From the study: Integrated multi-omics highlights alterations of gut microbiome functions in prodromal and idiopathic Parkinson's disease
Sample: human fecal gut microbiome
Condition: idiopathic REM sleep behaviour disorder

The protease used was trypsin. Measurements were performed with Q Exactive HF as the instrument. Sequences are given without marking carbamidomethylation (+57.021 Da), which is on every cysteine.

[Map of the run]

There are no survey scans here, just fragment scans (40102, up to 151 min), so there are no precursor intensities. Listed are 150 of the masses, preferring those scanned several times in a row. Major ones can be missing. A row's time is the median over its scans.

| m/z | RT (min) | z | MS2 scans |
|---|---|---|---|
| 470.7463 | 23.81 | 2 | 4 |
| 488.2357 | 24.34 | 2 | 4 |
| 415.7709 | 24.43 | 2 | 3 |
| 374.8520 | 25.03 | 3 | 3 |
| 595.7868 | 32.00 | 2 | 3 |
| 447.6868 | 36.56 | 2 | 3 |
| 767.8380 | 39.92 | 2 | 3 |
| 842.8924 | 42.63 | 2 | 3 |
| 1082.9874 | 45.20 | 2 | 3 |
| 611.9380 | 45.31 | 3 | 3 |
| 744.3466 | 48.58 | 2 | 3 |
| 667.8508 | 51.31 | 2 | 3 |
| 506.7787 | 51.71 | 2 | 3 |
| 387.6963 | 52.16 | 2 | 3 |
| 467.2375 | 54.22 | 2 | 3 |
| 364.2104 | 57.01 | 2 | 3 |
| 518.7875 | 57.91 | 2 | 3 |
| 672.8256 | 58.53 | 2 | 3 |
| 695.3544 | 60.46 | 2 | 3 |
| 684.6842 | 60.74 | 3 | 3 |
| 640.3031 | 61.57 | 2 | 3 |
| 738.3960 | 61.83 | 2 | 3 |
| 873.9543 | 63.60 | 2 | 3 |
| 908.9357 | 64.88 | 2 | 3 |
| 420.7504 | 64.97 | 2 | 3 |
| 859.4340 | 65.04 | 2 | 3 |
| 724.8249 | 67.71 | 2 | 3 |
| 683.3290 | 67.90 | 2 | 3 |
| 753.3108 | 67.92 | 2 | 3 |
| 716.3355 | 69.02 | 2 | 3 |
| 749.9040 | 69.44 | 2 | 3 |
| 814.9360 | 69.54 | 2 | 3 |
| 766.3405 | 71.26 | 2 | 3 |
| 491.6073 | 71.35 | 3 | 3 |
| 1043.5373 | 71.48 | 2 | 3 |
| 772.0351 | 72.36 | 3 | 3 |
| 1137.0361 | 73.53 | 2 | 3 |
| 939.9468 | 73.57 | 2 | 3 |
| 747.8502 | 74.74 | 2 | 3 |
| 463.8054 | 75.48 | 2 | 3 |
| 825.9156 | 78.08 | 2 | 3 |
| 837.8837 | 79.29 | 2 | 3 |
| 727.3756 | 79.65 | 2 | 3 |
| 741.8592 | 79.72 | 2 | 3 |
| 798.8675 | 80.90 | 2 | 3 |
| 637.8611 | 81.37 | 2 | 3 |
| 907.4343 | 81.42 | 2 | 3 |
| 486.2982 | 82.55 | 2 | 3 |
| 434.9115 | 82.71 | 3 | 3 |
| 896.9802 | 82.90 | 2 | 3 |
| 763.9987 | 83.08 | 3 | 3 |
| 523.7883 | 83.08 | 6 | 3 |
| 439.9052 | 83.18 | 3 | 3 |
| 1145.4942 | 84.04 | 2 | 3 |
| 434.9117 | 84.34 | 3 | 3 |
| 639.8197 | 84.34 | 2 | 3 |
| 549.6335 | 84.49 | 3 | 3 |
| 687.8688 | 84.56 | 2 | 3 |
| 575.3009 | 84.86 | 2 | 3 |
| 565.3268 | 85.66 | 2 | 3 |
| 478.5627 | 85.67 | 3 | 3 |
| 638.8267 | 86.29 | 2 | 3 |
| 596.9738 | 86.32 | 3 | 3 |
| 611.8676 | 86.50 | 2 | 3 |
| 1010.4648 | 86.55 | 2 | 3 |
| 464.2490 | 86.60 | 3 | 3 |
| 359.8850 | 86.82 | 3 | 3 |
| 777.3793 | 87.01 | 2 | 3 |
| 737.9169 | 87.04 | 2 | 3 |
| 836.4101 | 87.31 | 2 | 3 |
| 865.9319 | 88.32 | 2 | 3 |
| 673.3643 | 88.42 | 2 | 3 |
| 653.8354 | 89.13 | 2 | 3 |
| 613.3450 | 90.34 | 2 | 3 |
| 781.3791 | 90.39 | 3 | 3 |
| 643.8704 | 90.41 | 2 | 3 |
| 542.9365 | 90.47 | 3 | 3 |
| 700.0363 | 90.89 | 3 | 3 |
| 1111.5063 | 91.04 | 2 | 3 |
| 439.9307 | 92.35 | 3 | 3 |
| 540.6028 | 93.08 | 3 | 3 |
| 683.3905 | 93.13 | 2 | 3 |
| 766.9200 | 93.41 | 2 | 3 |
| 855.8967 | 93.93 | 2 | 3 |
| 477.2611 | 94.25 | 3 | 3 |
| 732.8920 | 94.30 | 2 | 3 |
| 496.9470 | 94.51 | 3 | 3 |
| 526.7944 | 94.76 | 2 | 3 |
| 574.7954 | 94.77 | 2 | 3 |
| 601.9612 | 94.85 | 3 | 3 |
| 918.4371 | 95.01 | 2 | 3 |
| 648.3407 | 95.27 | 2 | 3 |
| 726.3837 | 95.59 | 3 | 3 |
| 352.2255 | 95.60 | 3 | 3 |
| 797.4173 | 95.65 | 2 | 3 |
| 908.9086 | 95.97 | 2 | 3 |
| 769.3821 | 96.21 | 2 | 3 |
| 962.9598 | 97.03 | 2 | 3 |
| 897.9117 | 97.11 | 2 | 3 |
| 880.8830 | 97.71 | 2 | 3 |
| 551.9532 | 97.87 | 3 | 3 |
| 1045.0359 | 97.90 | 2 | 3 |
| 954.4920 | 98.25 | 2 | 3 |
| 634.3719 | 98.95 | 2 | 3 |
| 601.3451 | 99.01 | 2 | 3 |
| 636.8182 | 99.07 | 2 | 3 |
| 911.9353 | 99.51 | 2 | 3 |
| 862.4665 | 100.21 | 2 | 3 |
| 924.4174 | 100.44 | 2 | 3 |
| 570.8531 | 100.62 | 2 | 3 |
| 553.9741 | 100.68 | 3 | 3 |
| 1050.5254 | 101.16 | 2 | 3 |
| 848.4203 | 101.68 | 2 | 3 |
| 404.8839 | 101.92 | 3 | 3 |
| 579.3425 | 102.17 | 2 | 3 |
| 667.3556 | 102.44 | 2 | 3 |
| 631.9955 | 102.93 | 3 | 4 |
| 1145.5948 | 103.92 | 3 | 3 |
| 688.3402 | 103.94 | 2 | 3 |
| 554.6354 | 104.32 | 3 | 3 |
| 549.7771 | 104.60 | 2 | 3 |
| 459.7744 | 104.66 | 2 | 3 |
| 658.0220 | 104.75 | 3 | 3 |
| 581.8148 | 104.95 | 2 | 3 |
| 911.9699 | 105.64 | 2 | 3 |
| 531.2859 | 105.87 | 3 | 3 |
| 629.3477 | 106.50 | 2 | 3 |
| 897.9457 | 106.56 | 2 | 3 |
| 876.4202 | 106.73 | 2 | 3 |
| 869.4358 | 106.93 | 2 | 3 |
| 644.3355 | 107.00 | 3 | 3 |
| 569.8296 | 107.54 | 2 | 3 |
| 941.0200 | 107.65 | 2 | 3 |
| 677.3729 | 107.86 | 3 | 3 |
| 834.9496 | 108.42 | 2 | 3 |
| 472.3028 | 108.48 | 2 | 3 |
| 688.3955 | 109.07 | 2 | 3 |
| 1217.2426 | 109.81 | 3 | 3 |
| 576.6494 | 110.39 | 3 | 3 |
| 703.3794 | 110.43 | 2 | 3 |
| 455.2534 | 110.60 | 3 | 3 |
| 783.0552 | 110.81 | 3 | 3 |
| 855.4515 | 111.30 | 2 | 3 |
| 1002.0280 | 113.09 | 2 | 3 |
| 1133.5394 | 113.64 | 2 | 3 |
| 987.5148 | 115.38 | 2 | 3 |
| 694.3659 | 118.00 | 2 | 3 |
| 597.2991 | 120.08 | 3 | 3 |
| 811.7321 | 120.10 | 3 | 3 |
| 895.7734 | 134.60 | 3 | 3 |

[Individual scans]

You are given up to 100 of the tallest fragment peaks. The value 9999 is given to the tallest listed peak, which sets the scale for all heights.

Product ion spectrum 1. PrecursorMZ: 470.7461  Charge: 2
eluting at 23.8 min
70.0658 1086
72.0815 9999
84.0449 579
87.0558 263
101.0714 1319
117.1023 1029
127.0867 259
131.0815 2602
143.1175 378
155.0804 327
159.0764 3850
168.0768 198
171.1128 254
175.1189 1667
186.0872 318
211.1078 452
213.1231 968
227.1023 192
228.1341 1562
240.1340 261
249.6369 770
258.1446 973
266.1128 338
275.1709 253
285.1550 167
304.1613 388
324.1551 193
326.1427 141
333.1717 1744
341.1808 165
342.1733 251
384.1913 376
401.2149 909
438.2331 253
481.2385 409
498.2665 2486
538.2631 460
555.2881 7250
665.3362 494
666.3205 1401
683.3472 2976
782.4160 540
Identified fragments: y1 at 175.1189 | y2 at 304.1613 | y3 at 401.2149 | y4 at 498.2665 | y4^2+ at 249.6369 | y5 at 555.2881 | y6 at 683.3472 | y6^2+ at 342.1733 | y7 at 782.4160 | b2 at 159.0764 | b3 at 258.1446 | y3-NH3 at 384.1913 | y4-NH3 at 481.2385 | y5-NH3 at 538.2631 | y6-H2O at 665.3362 | y6-NH3 at 666.3205 | y6-H2O^2+ at 333.1717 | b3-H2O at 240.1340 | a2 at 131.0815 | internal GP-CO at 127.0867 | internal AV-CO at 143.1175 | internal GP at 155.0804 | internal AV at 171.1128 | internal QG at 186.0872 | internal PE at 227.1023 | internal VQ at 228.1341 | internal VQG at 285.1550 | internal PPE at 324.1551 | imm(P) at 70.0658 | imm(V) at 72.0815 | imm(E-H2O) at 84.0449 | imm(Q) at 101.0714
Call: SAVQGPPER
Confidence in the match: almost certain, 99%

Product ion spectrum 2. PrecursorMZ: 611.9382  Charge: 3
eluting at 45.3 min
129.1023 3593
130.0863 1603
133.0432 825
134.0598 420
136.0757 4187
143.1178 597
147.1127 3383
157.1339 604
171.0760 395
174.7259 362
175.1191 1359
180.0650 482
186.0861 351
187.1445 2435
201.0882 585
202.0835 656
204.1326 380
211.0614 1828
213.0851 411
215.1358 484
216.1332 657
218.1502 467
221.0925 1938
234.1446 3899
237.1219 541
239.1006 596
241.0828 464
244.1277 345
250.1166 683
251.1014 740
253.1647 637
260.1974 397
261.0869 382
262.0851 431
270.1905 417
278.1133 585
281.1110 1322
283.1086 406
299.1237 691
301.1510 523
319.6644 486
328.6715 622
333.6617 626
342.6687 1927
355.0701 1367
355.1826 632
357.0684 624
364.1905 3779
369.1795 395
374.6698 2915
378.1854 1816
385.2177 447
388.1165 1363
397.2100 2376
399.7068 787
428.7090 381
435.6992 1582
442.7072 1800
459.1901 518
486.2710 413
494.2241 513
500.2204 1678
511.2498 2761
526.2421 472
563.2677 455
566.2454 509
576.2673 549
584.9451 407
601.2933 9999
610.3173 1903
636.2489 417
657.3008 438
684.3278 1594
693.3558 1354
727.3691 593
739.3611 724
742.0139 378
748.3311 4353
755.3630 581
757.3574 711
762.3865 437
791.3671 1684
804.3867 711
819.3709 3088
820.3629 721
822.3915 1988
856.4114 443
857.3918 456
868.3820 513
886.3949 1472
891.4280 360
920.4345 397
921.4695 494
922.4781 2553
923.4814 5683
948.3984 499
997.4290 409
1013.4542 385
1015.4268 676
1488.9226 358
Identified fragments: y1 at 147.1127 | y2 at 234.1446 | y3 at 397.2100 | y4 at 511.2498 | y5 at 610.3173 | y6 at 757.3574 | y7 at 886.3949 | y8 at 1015.4268 | b2 at 270.1905 | b3 at 385.2177 | b4 at 486.2710 | b5 at 601.2933 | b5^2+ at 301.1510 | b6 at 748.3311 | b6^2+ at 374.6698 | b7 at 819.3709 | b8 at 948.3984 | y1-H2O at 129.1023 | y1-NH3 at 130.0863 | y2-H2O at 216.1332 | y4-NH3 at 494.2241 | y6-CH4SO at 693.3558 | y7-H2O at 868.3820 | y8-H2O at 997.4290 | b2-NH3 at 253.1647 | b6-CH4SO at 684.3278 | b7-CH4SO at 755.3630 | b9-CH4SO at 1013.4542 | a7 at 791.3671 | internal AE at 201.0882 | internal NY-CO at 250.1166 | internal YS at 251.1014 | internal NY at 278.1133 | imm(Y) at 136.0757
Call: IRDTDM(ox)AEEM(ox)VNYSK
Confidence in the match: almost certain, 99%

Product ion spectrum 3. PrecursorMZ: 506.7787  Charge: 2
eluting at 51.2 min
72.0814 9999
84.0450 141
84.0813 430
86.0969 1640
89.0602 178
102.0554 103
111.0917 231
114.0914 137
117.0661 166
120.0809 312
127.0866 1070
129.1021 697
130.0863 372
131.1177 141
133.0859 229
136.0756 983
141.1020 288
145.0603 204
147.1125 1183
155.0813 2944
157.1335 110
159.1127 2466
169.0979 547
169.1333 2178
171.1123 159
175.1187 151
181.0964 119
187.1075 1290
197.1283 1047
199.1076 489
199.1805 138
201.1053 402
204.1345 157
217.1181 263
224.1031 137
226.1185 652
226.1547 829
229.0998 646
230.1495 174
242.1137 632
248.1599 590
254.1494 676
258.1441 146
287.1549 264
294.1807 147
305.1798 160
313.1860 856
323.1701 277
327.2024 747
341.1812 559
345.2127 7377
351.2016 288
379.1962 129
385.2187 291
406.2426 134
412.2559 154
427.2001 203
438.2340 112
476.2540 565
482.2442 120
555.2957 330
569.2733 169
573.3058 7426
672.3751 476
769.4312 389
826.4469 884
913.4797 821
Identified fragments: y1 at 147.1125 | y2 at 248.1599 | y3 at 345.2127 | y4 at 476.2540 | y5 at 573.3058 | y5^2+ at 287.1549 | y6 at 672.3751 | y7 at 769.4312 | y7^2+ at 385.2187 | y8 at 826.4469 | y9 at 913.4797 | b2 at 187.1075 | b4 at 341.1812 | y1-H2O at 129.1021 | y1-NH3 at 130.0863 | y2-H2O at 230.1495 | y3-H2O at 327.2024 | y5-H2O at 555.2957 | b2-H2O at 169.0979 | b3-H2O at 226.1185 | b4-H2O at 323.1701 | a2 at 159.1127 | a4 at 313.1860 | internal SG-CO at 117.0661 | internal GP-CO at 127.0866 | internal SG at 145.0603 | internal GP at 155.0813 | internal PV-CO at 169.1333 | internal PT-CO at 171.1123 | internal PT-H2O at 181.0964 | internal PV at 197.1283 | internal PT at 199.1076 | internal PM-CO at 201.1053 | internal SGP-H2O at 224.1031 | internal PM at 229.0998 | internal SGP at 242.1137 | internal GPV at 254.1494 | internal PVP at 294.1807 | internal GPVP at 351.2016 | internal PMPT at 427.2001 | imm(V) at 72.0814 | imm(K-NH3) at 84.0813
Call: VSGPVPMPTK
Confidence in the match: almost certain, 99%

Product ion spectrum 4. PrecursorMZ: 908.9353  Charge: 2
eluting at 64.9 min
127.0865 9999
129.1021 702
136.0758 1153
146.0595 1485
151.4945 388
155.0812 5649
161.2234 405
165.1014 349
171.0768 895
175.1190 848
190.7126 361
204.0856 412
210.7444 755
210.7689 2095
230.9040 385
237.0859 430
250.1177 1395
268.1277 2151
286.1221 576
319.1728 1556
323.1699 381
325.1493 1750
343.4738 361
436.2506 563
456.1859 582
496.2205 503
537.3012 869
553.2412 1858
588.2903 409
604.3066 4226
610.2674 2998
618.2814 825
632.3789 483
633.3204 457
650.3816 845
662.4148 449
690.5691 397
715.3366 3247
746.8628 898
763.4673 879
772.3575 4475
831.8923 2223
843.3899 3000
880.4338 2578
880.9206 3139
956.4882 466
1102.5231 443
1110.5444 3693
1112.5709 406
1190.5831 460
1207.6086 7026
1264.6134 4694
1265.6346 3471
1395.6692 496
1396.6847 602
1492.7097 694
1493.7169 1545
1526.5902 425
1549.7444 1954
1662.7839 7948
Identified fragments: y1 at 175.1190 | y3 at 319.1728 | y6 at 618.2814 | y7 at 715.3366 | y8 at 772.3575 | y9 at 843.3899 | y10 at 956.4882 | y12 at 1110.5444 | y13 at 1207.6086 | y13^2+ at 604.3066 | y14 at 1264.6134 | y15 at 1395.6692 | y16 at 1492.7097 | y16^2+ at 746.8628 | y17 at 1549.7444 | y18 at 1662.7839 | y18^2+ at 831.8923 | y19^2+ at 880.4338 | b2 at 155.0812 | b3 at 268.1277 | b4 at 325.1493 | b6 at 553.2412 | b7 at 610.2674 | b13 at 1102.5231 | y13-NH3 at 1190.5831 | b3-H2O at 250.1177 | a2 at 127.0865 | internal P(ox)G at 171.0768 | internal GPM at 286.1221 | internal PP(ox)GPM at 496.2205 | y15 13C at 1396.6847
Call: GPP(ox)GPMGPPGLAGPP(ox)GESGR
Confidence in the match: more likely than not, 75%

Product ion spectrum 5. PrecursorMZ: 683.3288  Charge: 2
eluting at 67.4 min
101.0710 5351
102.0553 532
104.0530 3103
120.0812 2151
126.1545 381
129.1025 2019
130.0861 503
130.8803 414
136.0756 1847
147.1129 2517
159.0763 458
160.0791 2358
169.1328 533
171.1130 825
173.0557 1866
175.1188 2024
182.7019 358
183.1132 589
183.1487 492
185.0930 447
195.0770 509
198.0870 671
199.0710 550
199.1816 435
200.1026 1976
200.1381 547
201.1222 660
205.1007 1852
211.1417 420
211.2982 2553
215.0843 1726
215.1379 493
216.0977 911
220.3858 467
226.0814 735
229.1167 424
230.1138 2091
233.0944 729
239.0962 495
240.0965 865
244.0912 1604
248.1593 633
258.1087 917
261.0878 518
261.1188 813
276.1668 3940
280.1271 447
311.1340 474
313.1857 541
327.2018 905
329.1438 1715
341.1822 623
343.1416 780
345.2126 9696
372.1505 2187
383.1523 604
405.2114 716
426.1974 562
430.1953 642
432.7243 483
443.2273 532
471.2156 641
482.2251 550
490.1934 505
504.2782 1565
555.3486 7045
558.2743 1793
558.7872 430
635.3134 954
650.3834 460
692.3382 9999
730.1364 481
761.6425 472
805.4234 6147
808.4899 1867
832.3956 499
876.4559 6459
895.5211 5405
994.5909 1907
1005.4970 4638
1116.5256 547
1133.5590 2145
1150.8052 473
Identified fragments: y1 at 175.1188 | y2 at 276.1668 | y3 at 405.2114 | y4 at 504.2782 | y5 at 635.3134 | y6 at 692.3382 | y7 at 805.4234 | y8 at 876.4559 | y9 at 1005.4970 | y10 at 1133.5590 | b2 at 233.0944 | b4 at 490.1934 | y10-NH3 at 1116.5256 | y10-H2O^2+ at 558.2743 | b2-H2O at 215.0843 | b3-H2O at 343.1416 | a2 at 205.1007 | internal QEA-H2O at 311.1340 | internal QEA at 329.1438 | internal TQEA at 430.1953 | imm(Q) at 101.0710 | imm(E) at 102.0553 | imm(M) at 104.0530
Call: MTQEALGMVETR
Confidence in the match: almost certain, 99%

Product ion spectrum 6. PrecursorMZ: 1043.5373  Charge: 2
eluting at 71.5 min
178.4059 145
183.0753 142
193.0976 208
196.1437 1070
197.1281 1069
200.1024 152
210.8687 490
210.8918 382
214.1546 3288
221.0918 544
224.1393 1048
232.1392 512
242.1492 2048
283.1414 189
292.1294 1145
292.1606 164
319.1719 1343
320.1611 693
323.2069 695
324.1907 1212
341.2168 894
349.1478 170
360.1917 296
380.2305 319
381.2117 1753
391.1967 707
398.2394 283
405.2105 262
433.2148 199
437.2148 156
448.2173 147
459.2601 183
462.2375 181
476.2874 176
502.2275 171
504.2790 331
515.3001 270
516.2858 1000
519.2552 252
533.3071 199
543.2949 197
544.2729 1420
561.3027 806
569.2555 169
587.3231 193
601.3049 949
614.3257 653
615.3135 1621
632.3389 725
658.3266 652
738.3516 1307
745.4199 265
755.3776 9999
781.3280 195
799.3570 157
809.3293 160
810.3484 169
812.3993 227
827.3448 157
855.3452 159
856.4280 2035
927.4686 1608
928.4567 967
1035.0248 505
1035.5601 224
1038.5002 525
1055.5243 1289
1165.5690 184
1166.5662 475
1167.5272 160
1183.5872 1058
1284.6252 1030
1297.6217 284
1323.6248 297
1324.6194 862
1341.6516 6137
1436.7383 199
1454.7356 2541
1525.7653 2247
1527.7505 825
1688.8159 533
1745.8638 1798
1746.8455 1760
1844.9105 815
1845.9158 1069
Identified fragments: y2 at 232.1392 | y3 at 319.1719 | y4 at 433.2148 | y6 at 601.3049 | y7 at 658.3266 | y8 at 755.3776 | y9 at 856.4280 | y10 at 927.4686 | y11 at 1055.5243 | y12 at 1183.5872 | y13 at 1284.6252 | y14 at 1341.6516 | y15 at 1454.7356 | y16 at 1525.7653 | y17 at 1688.8159 | y18 at 1745.8638 | y19 at 1844.9105 | b2 at 242.1492 | b3 at 341.2168 | b4 at 398.2394 | b5 at 561.3027 | b6 at 632.3389 | b7 at 745.4199 | y8-NH3 at 738.3516 | y11-NH3 at 1038.5002 | y11-H2O^2+ at 519.2552 | y12-H2O at 1165.5690 | y12-NH3 at 1166.5662 | y14-H2O at 1323.6248 | y14-NH3 at 1324.6194 | y15-H2O at 1436.7383 | b2-H2O at 224.1393 | b3-H2O at 323.2069 | b3-NH3 at 324.1907 | b4-H2O at 380.2305 | b4-NH3 at 381.2117 | b5-H2O at 543.2949 | b5-NH3 at 544.2729 | b6-H2O at 614.3257 | b6-NH3 at 615.3135 | a2 at 214.1546 | a5 at 533.3071 | precursor-NH3^2+ at 1035.0248 | internal GY-CO at 193.0976 | internal QA at 200.1024 | internal GY at 221.0918 | internal PAN at 283.1414 | internal GYA at 292.1294 | internal VGY at 320.1611 | internal VGYA at 391.1967 | internal GYAI at 405.2105 | internal PGPAN at 437.2148 | y19 13C at 1845.9158
Call: QIVGYAIGTQQATPGPANSGR
Confidence in the match: almost certain, 99%

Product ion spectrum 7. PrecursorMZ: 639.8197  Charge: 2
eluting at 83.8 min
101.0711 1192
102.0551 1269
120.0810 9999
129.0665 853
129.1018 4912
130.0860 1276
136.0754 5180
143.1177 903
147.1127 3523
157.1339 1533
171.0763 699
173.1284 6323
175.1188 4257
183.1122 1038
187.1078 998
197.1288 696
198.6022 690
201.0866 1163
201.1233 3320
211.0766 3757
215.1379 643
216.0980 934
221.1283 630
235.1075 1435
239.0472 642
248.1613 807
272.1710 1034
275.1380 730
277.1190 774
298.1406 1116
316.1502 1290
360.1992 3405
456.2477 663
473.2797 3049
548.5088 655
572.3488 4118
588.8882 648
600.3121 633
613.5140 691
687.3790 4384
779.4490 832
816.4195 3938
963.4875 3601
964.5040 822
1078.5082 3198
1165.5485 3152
Identified fragments: y1 at 175.1188 | y3 at 360.1992 | y4 at 473.2797 | y5 at 572.3488 | y6 at 687.3790 | y7 at 816.4195 | y8 at 963.4875 | y9 at 1078.5082 | y10 at 1165.5485 | b2 at 201.1233 | b3 at 316.1502 | b2-H2O at 183.1122 | b3-H2O at 298.1406 | a2 at 173.1284 | internal FE at 277.1190 | imm(Q) at 101.0711 | imm(E) at 102.0551 | imm(F) at 120.0810
Call: ISDFEDVIGQR
Confidence in the match: almost certain, 99%

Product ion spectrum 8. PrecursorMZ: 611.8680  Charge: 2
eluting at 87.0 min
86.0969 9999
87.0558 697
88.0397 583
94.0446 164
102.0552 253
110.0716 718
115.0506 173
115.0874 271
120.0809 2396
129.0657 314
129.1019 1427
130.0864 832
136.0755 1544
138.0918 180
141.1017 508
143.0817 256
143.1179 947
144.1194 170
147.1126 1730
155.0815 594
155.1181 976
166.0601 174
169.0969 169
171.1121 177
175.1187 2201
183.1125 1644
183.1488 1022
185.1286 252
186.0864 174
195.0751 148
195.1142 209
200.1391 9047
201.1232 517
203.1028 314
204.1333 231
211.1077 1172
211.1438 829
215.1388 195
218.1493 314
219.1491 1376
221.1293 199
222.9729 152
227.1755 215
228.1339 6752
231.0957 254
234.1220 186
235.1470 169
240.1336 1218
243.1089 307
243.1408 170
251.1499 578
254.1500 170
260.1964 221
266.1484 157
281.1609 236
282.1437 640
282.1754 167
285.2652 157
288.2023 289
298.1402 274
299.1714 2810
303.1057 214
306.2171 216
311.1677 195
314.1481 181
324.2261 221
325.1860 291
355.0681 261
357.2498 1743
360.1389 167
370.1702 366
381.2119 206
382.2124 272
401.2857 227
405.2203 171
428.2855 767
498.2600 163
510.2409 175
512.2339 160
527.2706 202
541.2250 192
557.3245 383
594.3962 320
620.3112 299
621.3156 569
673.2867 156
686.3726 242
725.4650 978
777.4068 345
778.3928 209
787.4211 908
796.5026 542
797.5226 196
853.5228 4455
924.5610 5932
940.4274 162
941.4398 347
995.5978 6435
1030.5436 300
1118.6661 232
Identified fragments: y1 at 175.1187 | y2 at 288.2023 | y3 at 401.2857 | y6 at 725.4650 | y7 at 796.5026 | y8 at 853.5228 | y9 at 924.5610 | y10 at 995.5978 | b2 at 228.1339 | b3 at 299.1714 | y5-NH3 at 594.3962 | b2-NH3 at 211.1077 | b3-H2O at 281.1609 | b3-NH3 at 282.1437 | a1 at 87.0558 | a2 at 200.1391 | internal AA-CO at 115.0874 | internal AG at 129.0657 | internal AA at 143.0817 | internal PI-CO at 183.1488 | internal LA at 185.1286 | internal AN at 186.0864 | internal PI at 211.1438 | internal II at 227.1755 | internal GAN at 243.1089 | internal AGAN at 314.1481 | internal PII at 324.2261 | internal NPI at 325.1860 | imm(L/I) at 86.0969
Call: NLAAGANPIILR
Confidence in the match: almost certain, 99%

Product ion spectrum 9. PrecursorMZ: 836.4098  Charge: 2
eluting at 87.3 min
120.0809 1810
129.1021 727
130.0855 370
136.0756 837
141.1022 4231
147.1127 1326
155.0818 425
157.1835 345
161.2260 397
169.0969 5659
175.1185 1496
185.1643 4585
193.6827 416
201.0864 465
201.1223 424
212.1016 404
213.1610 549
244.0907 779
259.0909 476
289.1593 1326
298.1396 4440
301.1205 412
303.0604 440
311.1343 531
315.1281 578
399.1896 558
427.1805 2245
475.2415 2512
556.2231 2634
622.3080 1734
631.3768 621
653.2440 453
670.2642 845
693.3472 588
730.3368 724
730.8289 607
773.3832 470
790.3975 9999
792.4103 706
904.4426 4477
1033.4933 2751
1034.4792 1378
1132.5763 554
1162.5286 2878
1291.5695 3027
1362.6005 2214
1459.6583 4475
Identified fragments: y1 at 175.1185 | y2 at 289.1593 | y3 at 475.2415 | y4 at 622.3080 | y5 at 693.3472 | y6 at 790.3975 | y7 at 904.4426 | y8 at 1033.4933 | y9 at 1162.5286 | y10 at 1291.5695 | y11 at 1362.6005 | y12 at 1459.6583 | y12^2+ at 730.3368 | b2 at 213.1610 | y6-NH3 at 773.3832 | a2 at 185.1643 | internal PA-CO at 141.1022 | internal PA at 169.0969 | internal AE at 201.0864 | internal NP at 212.1016 | internal EN at 244.0907 | internal EE at 259.0909 | internal PAE at 298.1396 | internal PAEE at 427.1805 | internal PAEEE at 556.2231 | internal PAEEEN at 670.2642 | imm(F) at 120.0809
Call: VIPAEEENPAFWNR
Confidence in the match: almost certain, 99%

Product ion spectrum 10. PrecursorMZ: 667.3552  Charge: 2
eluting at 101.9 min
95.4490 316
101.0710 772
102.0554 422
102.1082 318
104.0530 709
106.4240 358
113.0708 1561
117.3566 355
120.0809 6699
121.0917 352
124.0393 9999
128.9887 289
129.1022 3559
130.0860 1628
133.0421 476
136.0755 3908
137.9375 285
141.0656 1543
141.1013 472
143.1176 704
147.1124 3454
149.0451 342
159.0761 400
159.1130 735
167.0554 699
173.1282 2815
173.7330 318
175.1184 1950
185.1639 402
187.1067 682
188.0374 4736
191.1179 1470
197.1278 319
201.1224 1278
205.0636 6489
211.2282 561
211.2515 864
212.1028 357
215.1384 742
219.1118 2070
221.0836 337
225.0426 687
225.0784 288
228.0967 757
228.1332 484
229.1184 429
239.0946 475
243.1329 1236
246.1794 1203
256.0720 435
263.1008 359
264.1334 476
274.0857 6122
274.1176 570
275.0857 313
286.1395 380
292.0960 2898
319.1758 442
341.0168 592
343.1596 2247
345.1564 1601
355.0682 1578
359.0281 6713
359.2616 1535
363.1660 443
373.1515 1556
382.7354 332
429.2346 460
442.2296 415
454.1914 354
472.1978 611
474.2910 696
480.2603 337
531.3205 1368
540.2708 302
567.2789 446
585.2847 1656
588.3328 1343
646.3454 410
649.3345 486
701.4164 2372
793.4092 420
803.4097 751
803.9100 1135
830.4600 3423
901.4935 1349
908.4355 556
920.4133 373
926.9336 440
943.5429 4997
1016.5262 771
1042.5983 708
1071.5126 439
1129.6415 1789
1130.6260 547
Identified fragments: y1 at 147.1124 | y2 at 246.1794 | y3 at 359.2616 | y4 at 474.2910 | y5 at 588.3328 | y6 at 701.4164 | y7 at 830.4600 | y8 at 943.5429 | y10 at 1129.6415 | b2 at 205.0636 | b3 at 292.0960 | y1-H2O at 129.1022 | y1-NH3 at 130.0860 | b2-CH4SO at 141.0656 | b3-CH4SO at 228.0967 | b3-H2O at 274.0857 | b4-H2O at 373.1515 | internal LND at 343.1596 | internal SVLE at 429.2346 | internal NDLV at 442.2296 | imm(E) at 102.0554 | imm(M) at 104.0530
Call: GM(ox)SVLELNDLVK
Confidence in the match: almost certain, 99%

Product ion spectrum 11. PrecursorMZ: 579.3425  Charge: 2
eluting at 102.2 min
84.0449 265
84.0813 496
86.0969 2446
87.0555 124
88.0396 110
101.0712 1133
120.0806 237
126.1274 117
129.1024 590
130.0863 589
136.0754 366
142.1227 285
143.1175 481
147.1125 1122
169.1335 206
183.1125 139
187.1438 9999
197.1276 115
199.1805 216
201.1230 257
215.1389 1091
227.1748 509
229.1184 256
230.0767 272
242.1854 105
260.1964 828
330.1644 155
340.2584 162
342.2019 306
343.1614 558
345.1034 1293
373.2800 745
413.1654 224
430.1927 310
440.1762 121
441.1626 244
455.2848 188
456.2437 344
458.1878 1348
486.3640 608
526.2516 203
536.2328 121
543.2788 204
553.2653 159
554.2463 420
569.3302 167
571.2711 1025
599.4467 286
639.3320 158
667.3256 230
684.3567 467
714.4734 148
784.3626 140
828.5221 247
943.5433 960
Identified fragments: y1 at 147.1125 | y2 at 260.1964 | y3 at 373.2800 | y4 at 486.3640 | y5 at 599.4467 | y6 at 714.4734 | y7 at 828.5221 | y8 at 943.5433 | b2 at 215.1389 | b3 at 330.1644 | y1-H2O at 129.1024 | y1-NH3 at 130.0863 | y2-H2O at 242.1854 | b2-H2O at 197.1276 | a2 at 187.1438 | internal IL-CO at 199.1805 | internal LD-CO at 201.1230 | internal IL at 227.1748 | internal LD at 229.1184 | internal DN at 230.0767 | internal ILL at 340.2584 | internal DIL at 342.2019 | internal LDN at 343.1614 | internal DND at 345.1034 | internal DILL at 455.2848 | internal NDIL at 456.2437 | internal LDND at 458.1878 | imm(K-NH3) at 84.0813 | imm(L/I) at 86.0969 | imm(N) at 87.0555 | imm(D) at 88.0396
Call: TLDNDILLIK
Confidence in the match: almost certain, 99%

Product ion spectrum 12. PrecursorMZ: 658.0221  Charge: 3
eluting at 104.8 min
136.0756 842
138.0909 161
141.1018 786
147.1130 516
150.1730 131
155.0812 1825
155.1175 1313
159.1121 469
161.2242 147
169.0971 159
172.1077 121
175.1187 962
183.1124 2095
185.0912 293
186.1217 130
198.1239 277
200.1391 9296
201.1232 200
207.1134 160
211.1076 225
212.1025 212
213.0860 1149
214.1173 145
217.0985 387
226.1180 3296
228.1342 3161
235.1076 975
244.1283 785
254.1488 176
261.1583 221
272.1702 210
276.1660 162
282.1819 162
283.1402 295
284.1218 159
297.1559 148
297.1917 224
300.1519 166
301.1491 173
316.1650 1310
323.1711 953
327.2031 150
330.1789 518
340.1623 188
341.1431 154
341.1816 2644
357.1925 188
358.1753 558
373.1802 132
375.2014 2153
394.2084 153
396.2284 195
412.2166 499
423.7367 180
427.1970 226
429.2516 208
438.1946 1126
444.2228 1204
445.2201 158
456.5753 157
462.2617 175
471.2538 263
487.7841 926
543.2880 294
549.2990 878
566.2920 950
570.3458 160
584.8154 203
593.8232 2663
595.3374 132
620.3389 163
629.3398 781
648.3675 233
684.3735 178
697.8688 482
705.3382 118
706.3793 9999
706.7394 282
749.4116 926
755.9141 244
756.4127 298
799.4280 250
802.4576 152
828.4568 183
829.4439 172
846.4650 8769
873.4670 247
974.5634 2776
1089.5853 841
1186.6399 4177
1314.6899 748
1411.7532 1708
Identified fragments: y1 at 175.1187 | y2 at 276.1660 | y4 at 462.2617 | y5 at 549.2990 | y6 at 648.3675 | y7 at 749.4116 | y8 at 846.4650 | y8^2+ at 423.7367 | y9 at 974.5634 | y9^2+ at 487.7841 | y10 at 1089.5853 | y11 at 1186.6399 | y11^2+ at 593.8232 | y12^2+ at 629.3398 | y13 at 1314.6899 | y14 at 1411.7532 | y14^2+ at 706.3793 | y15^2+ at 755.9141 | b2 at 228.1342 | b3 at 375.2014 | y8-H2O at 828.4568 | y8-NH3 at 829.4439 | y11-H2O^2+ at 584.8154 | y12-H2O^2+ at 620.3389 | y14-NH3^2+ at 697.8688 | b2-NH3 at 211.1076 | b3-H2O at 357.1925 | b3-NH3 at 358.1753 | b4-H2O at 444.2228 | b5-H2O at 543.2880 | a2 at 200.1391 | internal AP-CO at 141.1018 | internal PG at 155.0812 | internal AP at 169.0971 | internal TV-H2O at 183.1124 | internal PD-CO at 185.0912 | internal TV at 201.1232 | internal FS-CO at 207.1134 | internal PD at 213.0860 | internal FS-H2O at 217.0985 | internal PGA at 226.1180 | internal FS at 235.1076 | internal DK at 244.1283 | internal VPG at 254.1488 | internal LF at 261.1583 | internal APD at 284.1218 | internal PGAP at 323.1711 | internal KPT at 327.2031 | internal GAPD at 341.1431 | internal PDK at 341.1816 | internal APDK at 412.2166 | internal PGAPD at 438.1946 | internal PGAPDK at 566.2920 | y15^2+ 13C at 756.4127
Call: NLFSVPGAPDKPTVSSVTR
Confidence in the match: almost certain, 99%

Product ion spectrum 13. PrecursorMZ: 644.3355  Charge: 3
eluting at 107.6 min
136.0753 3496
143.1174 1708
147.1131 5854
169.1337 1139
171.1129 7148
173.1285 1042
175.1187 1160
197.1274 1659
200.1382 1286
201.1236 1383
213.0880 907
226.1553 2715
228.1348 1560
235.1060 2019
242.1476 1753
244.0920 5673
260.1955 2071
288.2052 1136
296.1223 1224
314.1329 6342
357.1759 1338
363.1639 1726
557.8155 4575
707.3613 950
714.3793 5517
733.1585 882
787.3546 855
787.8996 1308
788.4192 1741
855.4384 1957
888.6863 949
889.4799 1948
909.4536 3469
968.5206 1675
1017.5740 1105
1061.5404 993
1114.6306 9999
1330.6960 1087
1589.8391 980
Identified fragments: y1 at 147.1131 | y2 at 260.1955 | y8 at 889.4799 | y9 at 1017.5740 | y10 at 1114.6306 | y10^2+ at 557.8155 | y12 at 1330.6960 | y13^2+ at 714.3793 | y17^2+ at 909.4536 | b2 at 171.1129 | b3 at 242.1476 | b4 at 357.1759 | a2 at 143.1174 | internal DP at 213.0880 | internal PK at 226.1553 | internal GAD at 244.0920 | internal PTD-H2O at 296.1223 | internal PTD at 314.1329
Call: IGADFPTDPKEQLMGAIK
Confidence in the match: almost certain, 99%

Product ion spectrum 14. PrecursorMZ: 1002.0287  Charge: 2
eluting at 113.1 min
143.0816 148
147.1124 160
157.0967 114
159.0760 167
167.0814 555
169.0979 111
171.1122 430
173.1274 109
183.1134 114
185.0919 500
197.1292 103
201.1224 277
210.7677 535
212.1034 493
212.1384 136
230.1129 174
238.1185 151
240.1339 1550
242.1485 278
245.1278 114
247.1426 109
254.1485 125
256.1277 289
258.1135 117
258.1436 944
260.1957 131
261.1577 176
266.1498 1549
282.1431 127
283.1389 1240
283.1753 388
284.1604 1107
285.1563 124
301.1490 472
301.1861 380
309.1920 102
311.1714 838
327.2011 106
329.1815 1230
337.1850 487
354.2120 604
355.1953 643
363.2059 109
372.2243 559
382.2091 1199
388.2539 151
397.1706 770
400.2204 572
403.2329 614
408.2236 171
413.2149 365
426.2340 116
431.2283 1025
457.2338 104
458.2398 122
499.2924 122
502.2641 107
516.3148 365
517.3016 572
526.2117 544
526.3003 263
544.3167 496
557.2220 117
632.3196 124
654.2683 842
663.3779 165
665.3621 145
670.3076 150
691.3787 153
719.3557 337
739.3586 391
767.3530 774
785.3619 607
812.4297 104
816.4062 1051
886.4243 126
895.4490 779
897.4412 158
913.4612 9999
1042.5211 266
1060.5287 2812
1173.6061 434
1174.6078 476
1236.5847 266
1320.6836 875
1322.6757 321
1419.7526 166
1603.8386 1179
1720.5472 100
Identified fragments: y1 at 147.1124 | y2 at 260.1957 | y3 at 388.2539 | y4 at 517.3016 | y5 at 632.3196 | y6 at 719.3557 | y7 at 816.4062 | y8 at 913.4612 | y9 at 1060.5287 | y10 at 1173.6061 | y11 at 1320.6836 | y12 at 1419.7526 | y14 at 1603.8386 | b2 at 159.0760 | b3 at 258.1436 | b4 at 329.1815 | b5 at 400.2204 | y4-H2O at 499.2924 | y8-H2O at 895.4490 | y9-H2O at 1042.5211 | b3-H2O at 240.1339 | b4-H2O at 311.1714 | b5-H2O at 382.2091 | b8-H2O at 665.3621 | b9-H2O at 812.4297 | a4 at 301.1861 | a5 at 372.2243 | internal AA at 143.0816 | internal PS-CO at 157.0967 | internal PS-H2O at 167.0814 | internal AP at 169.0979 | internal VA at 171.1122 | internal TV-CO at 173.1274 | internal TV-H2O at 183.1134 | internal PS at 185.0919 | internal TV at 201.1224 | internal APS-H2O at 238.1185 | internal QL at 242.1485 | internal FP at 245.1278 | internal VF at 247.1426 | internal APS at 256.1277 | internal FI at 261.1577 | internal PSV-H2O at 266.1498 | internal PPS at 282.1431 | internal PSV at 284.1604 | internal APSV at 355.1953 | internal PPSD at 397.1706 | internal PSVF at 431.2283 | internal PPSDE at 526.2117 | internal PSDEQ at 557.2220 | internal PPSDEQ at 654.2683 | internal PSDEQL at 670.3076 | internal PSVFIF at 691.3787 | y10 13C at 1174.6078
Call: GTVAAPSVFIFPPSDEQLK
Confidence in the match: almost certain, 99%

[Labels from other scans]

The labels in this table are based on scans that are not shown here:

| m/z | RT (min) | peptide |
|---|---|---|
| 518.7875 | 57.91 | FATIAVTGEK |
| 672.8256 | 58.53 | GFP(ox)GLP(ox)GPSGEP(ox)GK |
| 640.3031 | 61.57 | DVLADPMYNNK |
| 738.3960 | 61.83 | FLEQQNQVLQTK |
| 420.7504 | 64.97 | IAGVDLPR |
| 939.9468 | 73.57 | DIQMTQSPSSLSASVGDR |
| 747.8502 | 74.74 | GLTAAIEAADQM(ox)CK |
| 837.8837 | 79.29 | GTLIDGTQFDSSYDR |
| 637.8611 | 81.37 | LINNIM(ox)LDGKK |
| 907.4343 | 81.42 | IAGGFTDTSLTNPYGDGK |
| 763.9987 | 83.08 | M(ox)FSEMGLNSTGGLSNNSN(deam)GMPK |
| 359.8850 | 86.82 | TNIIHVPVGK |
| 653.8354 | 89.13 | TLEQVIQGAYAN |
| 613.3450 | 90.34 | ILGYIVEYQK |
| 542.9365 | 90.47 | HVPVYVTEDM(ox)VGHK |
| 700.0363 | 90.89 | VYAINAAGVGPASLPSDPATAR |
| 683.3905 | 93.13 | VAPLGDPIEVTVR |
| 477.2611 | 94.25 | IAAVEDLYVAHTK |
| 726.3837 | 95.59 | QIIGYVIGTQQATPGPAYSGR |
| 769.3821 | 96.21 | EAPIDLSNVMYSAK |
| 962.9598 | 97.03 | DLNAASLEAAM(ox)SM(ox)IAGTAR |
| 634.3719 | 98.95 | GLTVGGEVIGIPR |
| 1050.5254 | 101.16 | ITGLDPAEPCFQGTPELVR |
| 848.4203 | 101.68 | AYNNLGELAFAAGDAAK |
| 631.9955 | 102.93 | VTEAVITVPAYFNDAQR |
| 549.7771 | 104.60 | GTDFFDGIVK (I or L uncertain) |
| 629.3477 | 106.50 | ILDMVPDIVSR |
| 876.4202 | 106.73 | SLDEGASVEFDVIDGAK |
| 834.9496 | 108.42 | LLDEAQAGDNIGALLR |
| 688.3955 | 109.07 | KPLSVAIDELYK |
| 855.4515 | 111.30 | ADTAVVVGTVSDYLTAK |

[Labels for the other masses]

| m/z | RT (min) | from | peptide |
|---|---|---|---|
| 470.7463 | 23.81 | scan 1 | SAVQGPPER |
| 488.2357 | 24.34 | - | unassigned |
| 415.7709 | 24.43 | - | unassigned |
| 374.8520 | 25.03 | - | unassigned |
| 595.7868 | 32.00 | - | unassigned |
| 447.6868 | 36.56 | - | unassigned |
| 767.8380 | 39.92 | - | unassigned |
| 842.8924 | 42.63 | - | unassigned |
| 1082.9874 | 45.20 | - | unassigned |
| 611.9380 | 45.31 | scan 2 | IRDTDM(ox)AEEM(ox)VNYSK |
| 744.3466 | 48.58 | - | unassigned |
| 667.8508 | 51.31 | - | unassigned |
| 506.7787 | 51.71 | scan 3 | VSGPVPMPTK |
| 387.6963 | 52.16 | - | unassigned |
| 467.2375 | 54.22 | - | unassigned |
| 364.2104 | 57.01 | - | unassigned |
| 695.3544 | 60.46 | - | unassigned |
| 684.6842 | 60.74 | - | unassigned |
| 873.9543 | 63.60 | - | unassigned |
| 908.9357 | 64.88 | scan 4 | GPP(ox)GPMGPPGLAGPP(ox)GESGR (uncertain) |
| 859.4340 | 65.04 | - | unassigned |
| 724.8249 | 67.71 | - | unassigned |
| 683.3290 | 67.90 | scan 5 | MTQEALGMVETR |
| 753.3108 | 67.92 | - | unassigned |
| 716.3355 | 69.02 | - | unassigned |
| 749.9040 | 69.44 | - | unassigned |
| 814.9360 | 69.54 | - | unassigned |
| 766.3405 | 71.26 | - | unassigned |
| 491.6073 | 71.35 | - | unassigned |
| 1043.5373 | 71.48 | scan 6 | QIVGYAIGTQQATPGPANSGR |
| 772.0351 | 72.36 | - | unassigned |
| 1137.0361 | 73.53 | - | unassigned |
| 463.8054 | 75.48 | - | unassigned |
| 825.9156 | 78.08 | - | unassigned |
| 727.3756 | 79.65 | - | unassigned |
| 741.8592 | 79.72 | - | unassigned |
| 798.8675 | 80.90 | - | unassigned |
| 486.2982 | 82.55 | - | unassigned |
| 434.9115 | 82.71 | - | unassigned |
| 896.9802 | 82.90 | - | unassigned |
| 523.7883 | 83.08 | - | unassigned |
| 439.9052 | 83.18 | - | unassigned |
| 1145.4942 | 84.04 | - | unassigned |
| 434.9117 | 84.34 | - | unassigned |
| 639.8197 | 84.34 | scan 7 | ISDFEDVIGQR |
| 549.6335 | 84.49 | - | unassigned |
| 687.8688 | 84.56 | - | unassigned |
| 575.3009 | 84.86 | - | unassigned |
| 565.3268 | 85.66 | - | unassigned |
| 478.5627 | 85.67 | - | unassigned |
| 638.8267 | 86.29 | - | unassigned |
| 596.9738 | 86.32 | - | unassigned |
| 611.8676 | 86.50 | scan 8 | NLAAGANPIILR |
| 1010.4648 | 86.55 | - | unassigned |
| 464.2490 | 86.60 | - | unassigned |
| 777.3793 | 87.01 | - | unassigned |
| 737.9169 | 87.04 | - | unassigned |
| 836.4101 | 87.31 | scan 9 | VIPAEEENPAFWNR |
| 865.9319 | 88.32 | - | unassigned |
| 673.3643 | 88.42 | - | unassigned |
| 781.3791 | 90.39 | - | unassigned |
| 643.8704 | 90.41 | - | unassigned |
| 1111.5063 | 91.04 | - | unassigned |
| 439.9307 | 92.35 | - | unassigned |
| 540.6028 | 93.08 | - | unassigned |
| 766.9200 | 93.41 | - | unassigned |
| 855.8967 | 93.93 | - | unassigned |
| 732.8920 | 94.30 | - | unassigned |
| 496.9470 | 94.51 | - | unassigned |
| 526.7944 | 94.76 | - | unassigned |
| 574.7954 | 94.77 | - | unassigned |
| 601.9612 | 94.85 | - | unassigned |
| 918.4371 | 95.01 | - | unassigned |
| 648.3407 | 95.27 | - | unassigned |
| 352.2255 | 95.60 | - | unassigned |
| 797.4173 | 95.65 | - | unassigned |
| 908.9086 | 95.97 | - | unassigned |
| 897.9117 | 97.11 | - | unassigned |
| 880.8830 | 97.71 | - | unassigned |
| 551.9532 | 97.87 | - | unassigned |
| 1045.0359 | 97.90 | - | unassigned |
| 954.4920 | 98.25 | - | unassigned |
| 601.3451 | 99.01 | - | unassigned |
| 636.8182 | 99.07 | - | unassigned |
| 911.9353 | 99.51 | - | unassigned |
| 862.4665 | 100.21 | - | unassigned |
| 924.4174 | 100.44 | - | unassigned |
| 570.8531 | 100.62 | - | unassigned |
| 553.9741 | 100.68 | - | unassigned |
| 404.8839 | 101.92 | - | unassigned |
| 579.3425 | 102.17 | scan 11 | TLDNDILLIK |
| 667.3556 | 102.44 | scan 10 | GM(ox)SVLELNDLVK |
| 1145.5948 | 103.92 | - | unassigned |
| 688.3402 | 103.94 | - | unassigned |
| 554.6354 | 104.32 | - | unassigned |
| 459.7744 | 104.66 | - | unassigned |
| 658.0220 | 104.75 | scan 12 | NLFSVPGAPDKPTVSSVTR |
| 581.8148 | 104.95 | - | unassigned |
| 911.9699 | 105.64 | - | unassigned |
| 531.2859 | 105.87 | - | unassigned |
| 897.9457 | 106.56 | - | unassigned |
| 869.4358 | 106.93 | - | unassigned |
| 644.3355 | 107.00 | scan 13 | IGADFPTDPKEQLMGAIK |
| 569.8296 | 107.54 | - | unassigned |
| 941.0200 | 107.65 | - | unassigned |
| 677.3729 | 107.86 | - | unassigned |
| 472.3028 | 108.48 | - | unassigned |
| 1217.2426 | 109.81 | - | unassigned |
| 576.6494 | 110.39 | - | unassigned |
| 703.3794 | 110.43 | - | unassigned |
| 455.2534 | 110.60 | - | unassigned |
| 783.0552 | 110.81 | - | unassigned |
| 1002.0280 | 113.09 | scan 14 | GTVAAPSVFIFPPSDEQLK |
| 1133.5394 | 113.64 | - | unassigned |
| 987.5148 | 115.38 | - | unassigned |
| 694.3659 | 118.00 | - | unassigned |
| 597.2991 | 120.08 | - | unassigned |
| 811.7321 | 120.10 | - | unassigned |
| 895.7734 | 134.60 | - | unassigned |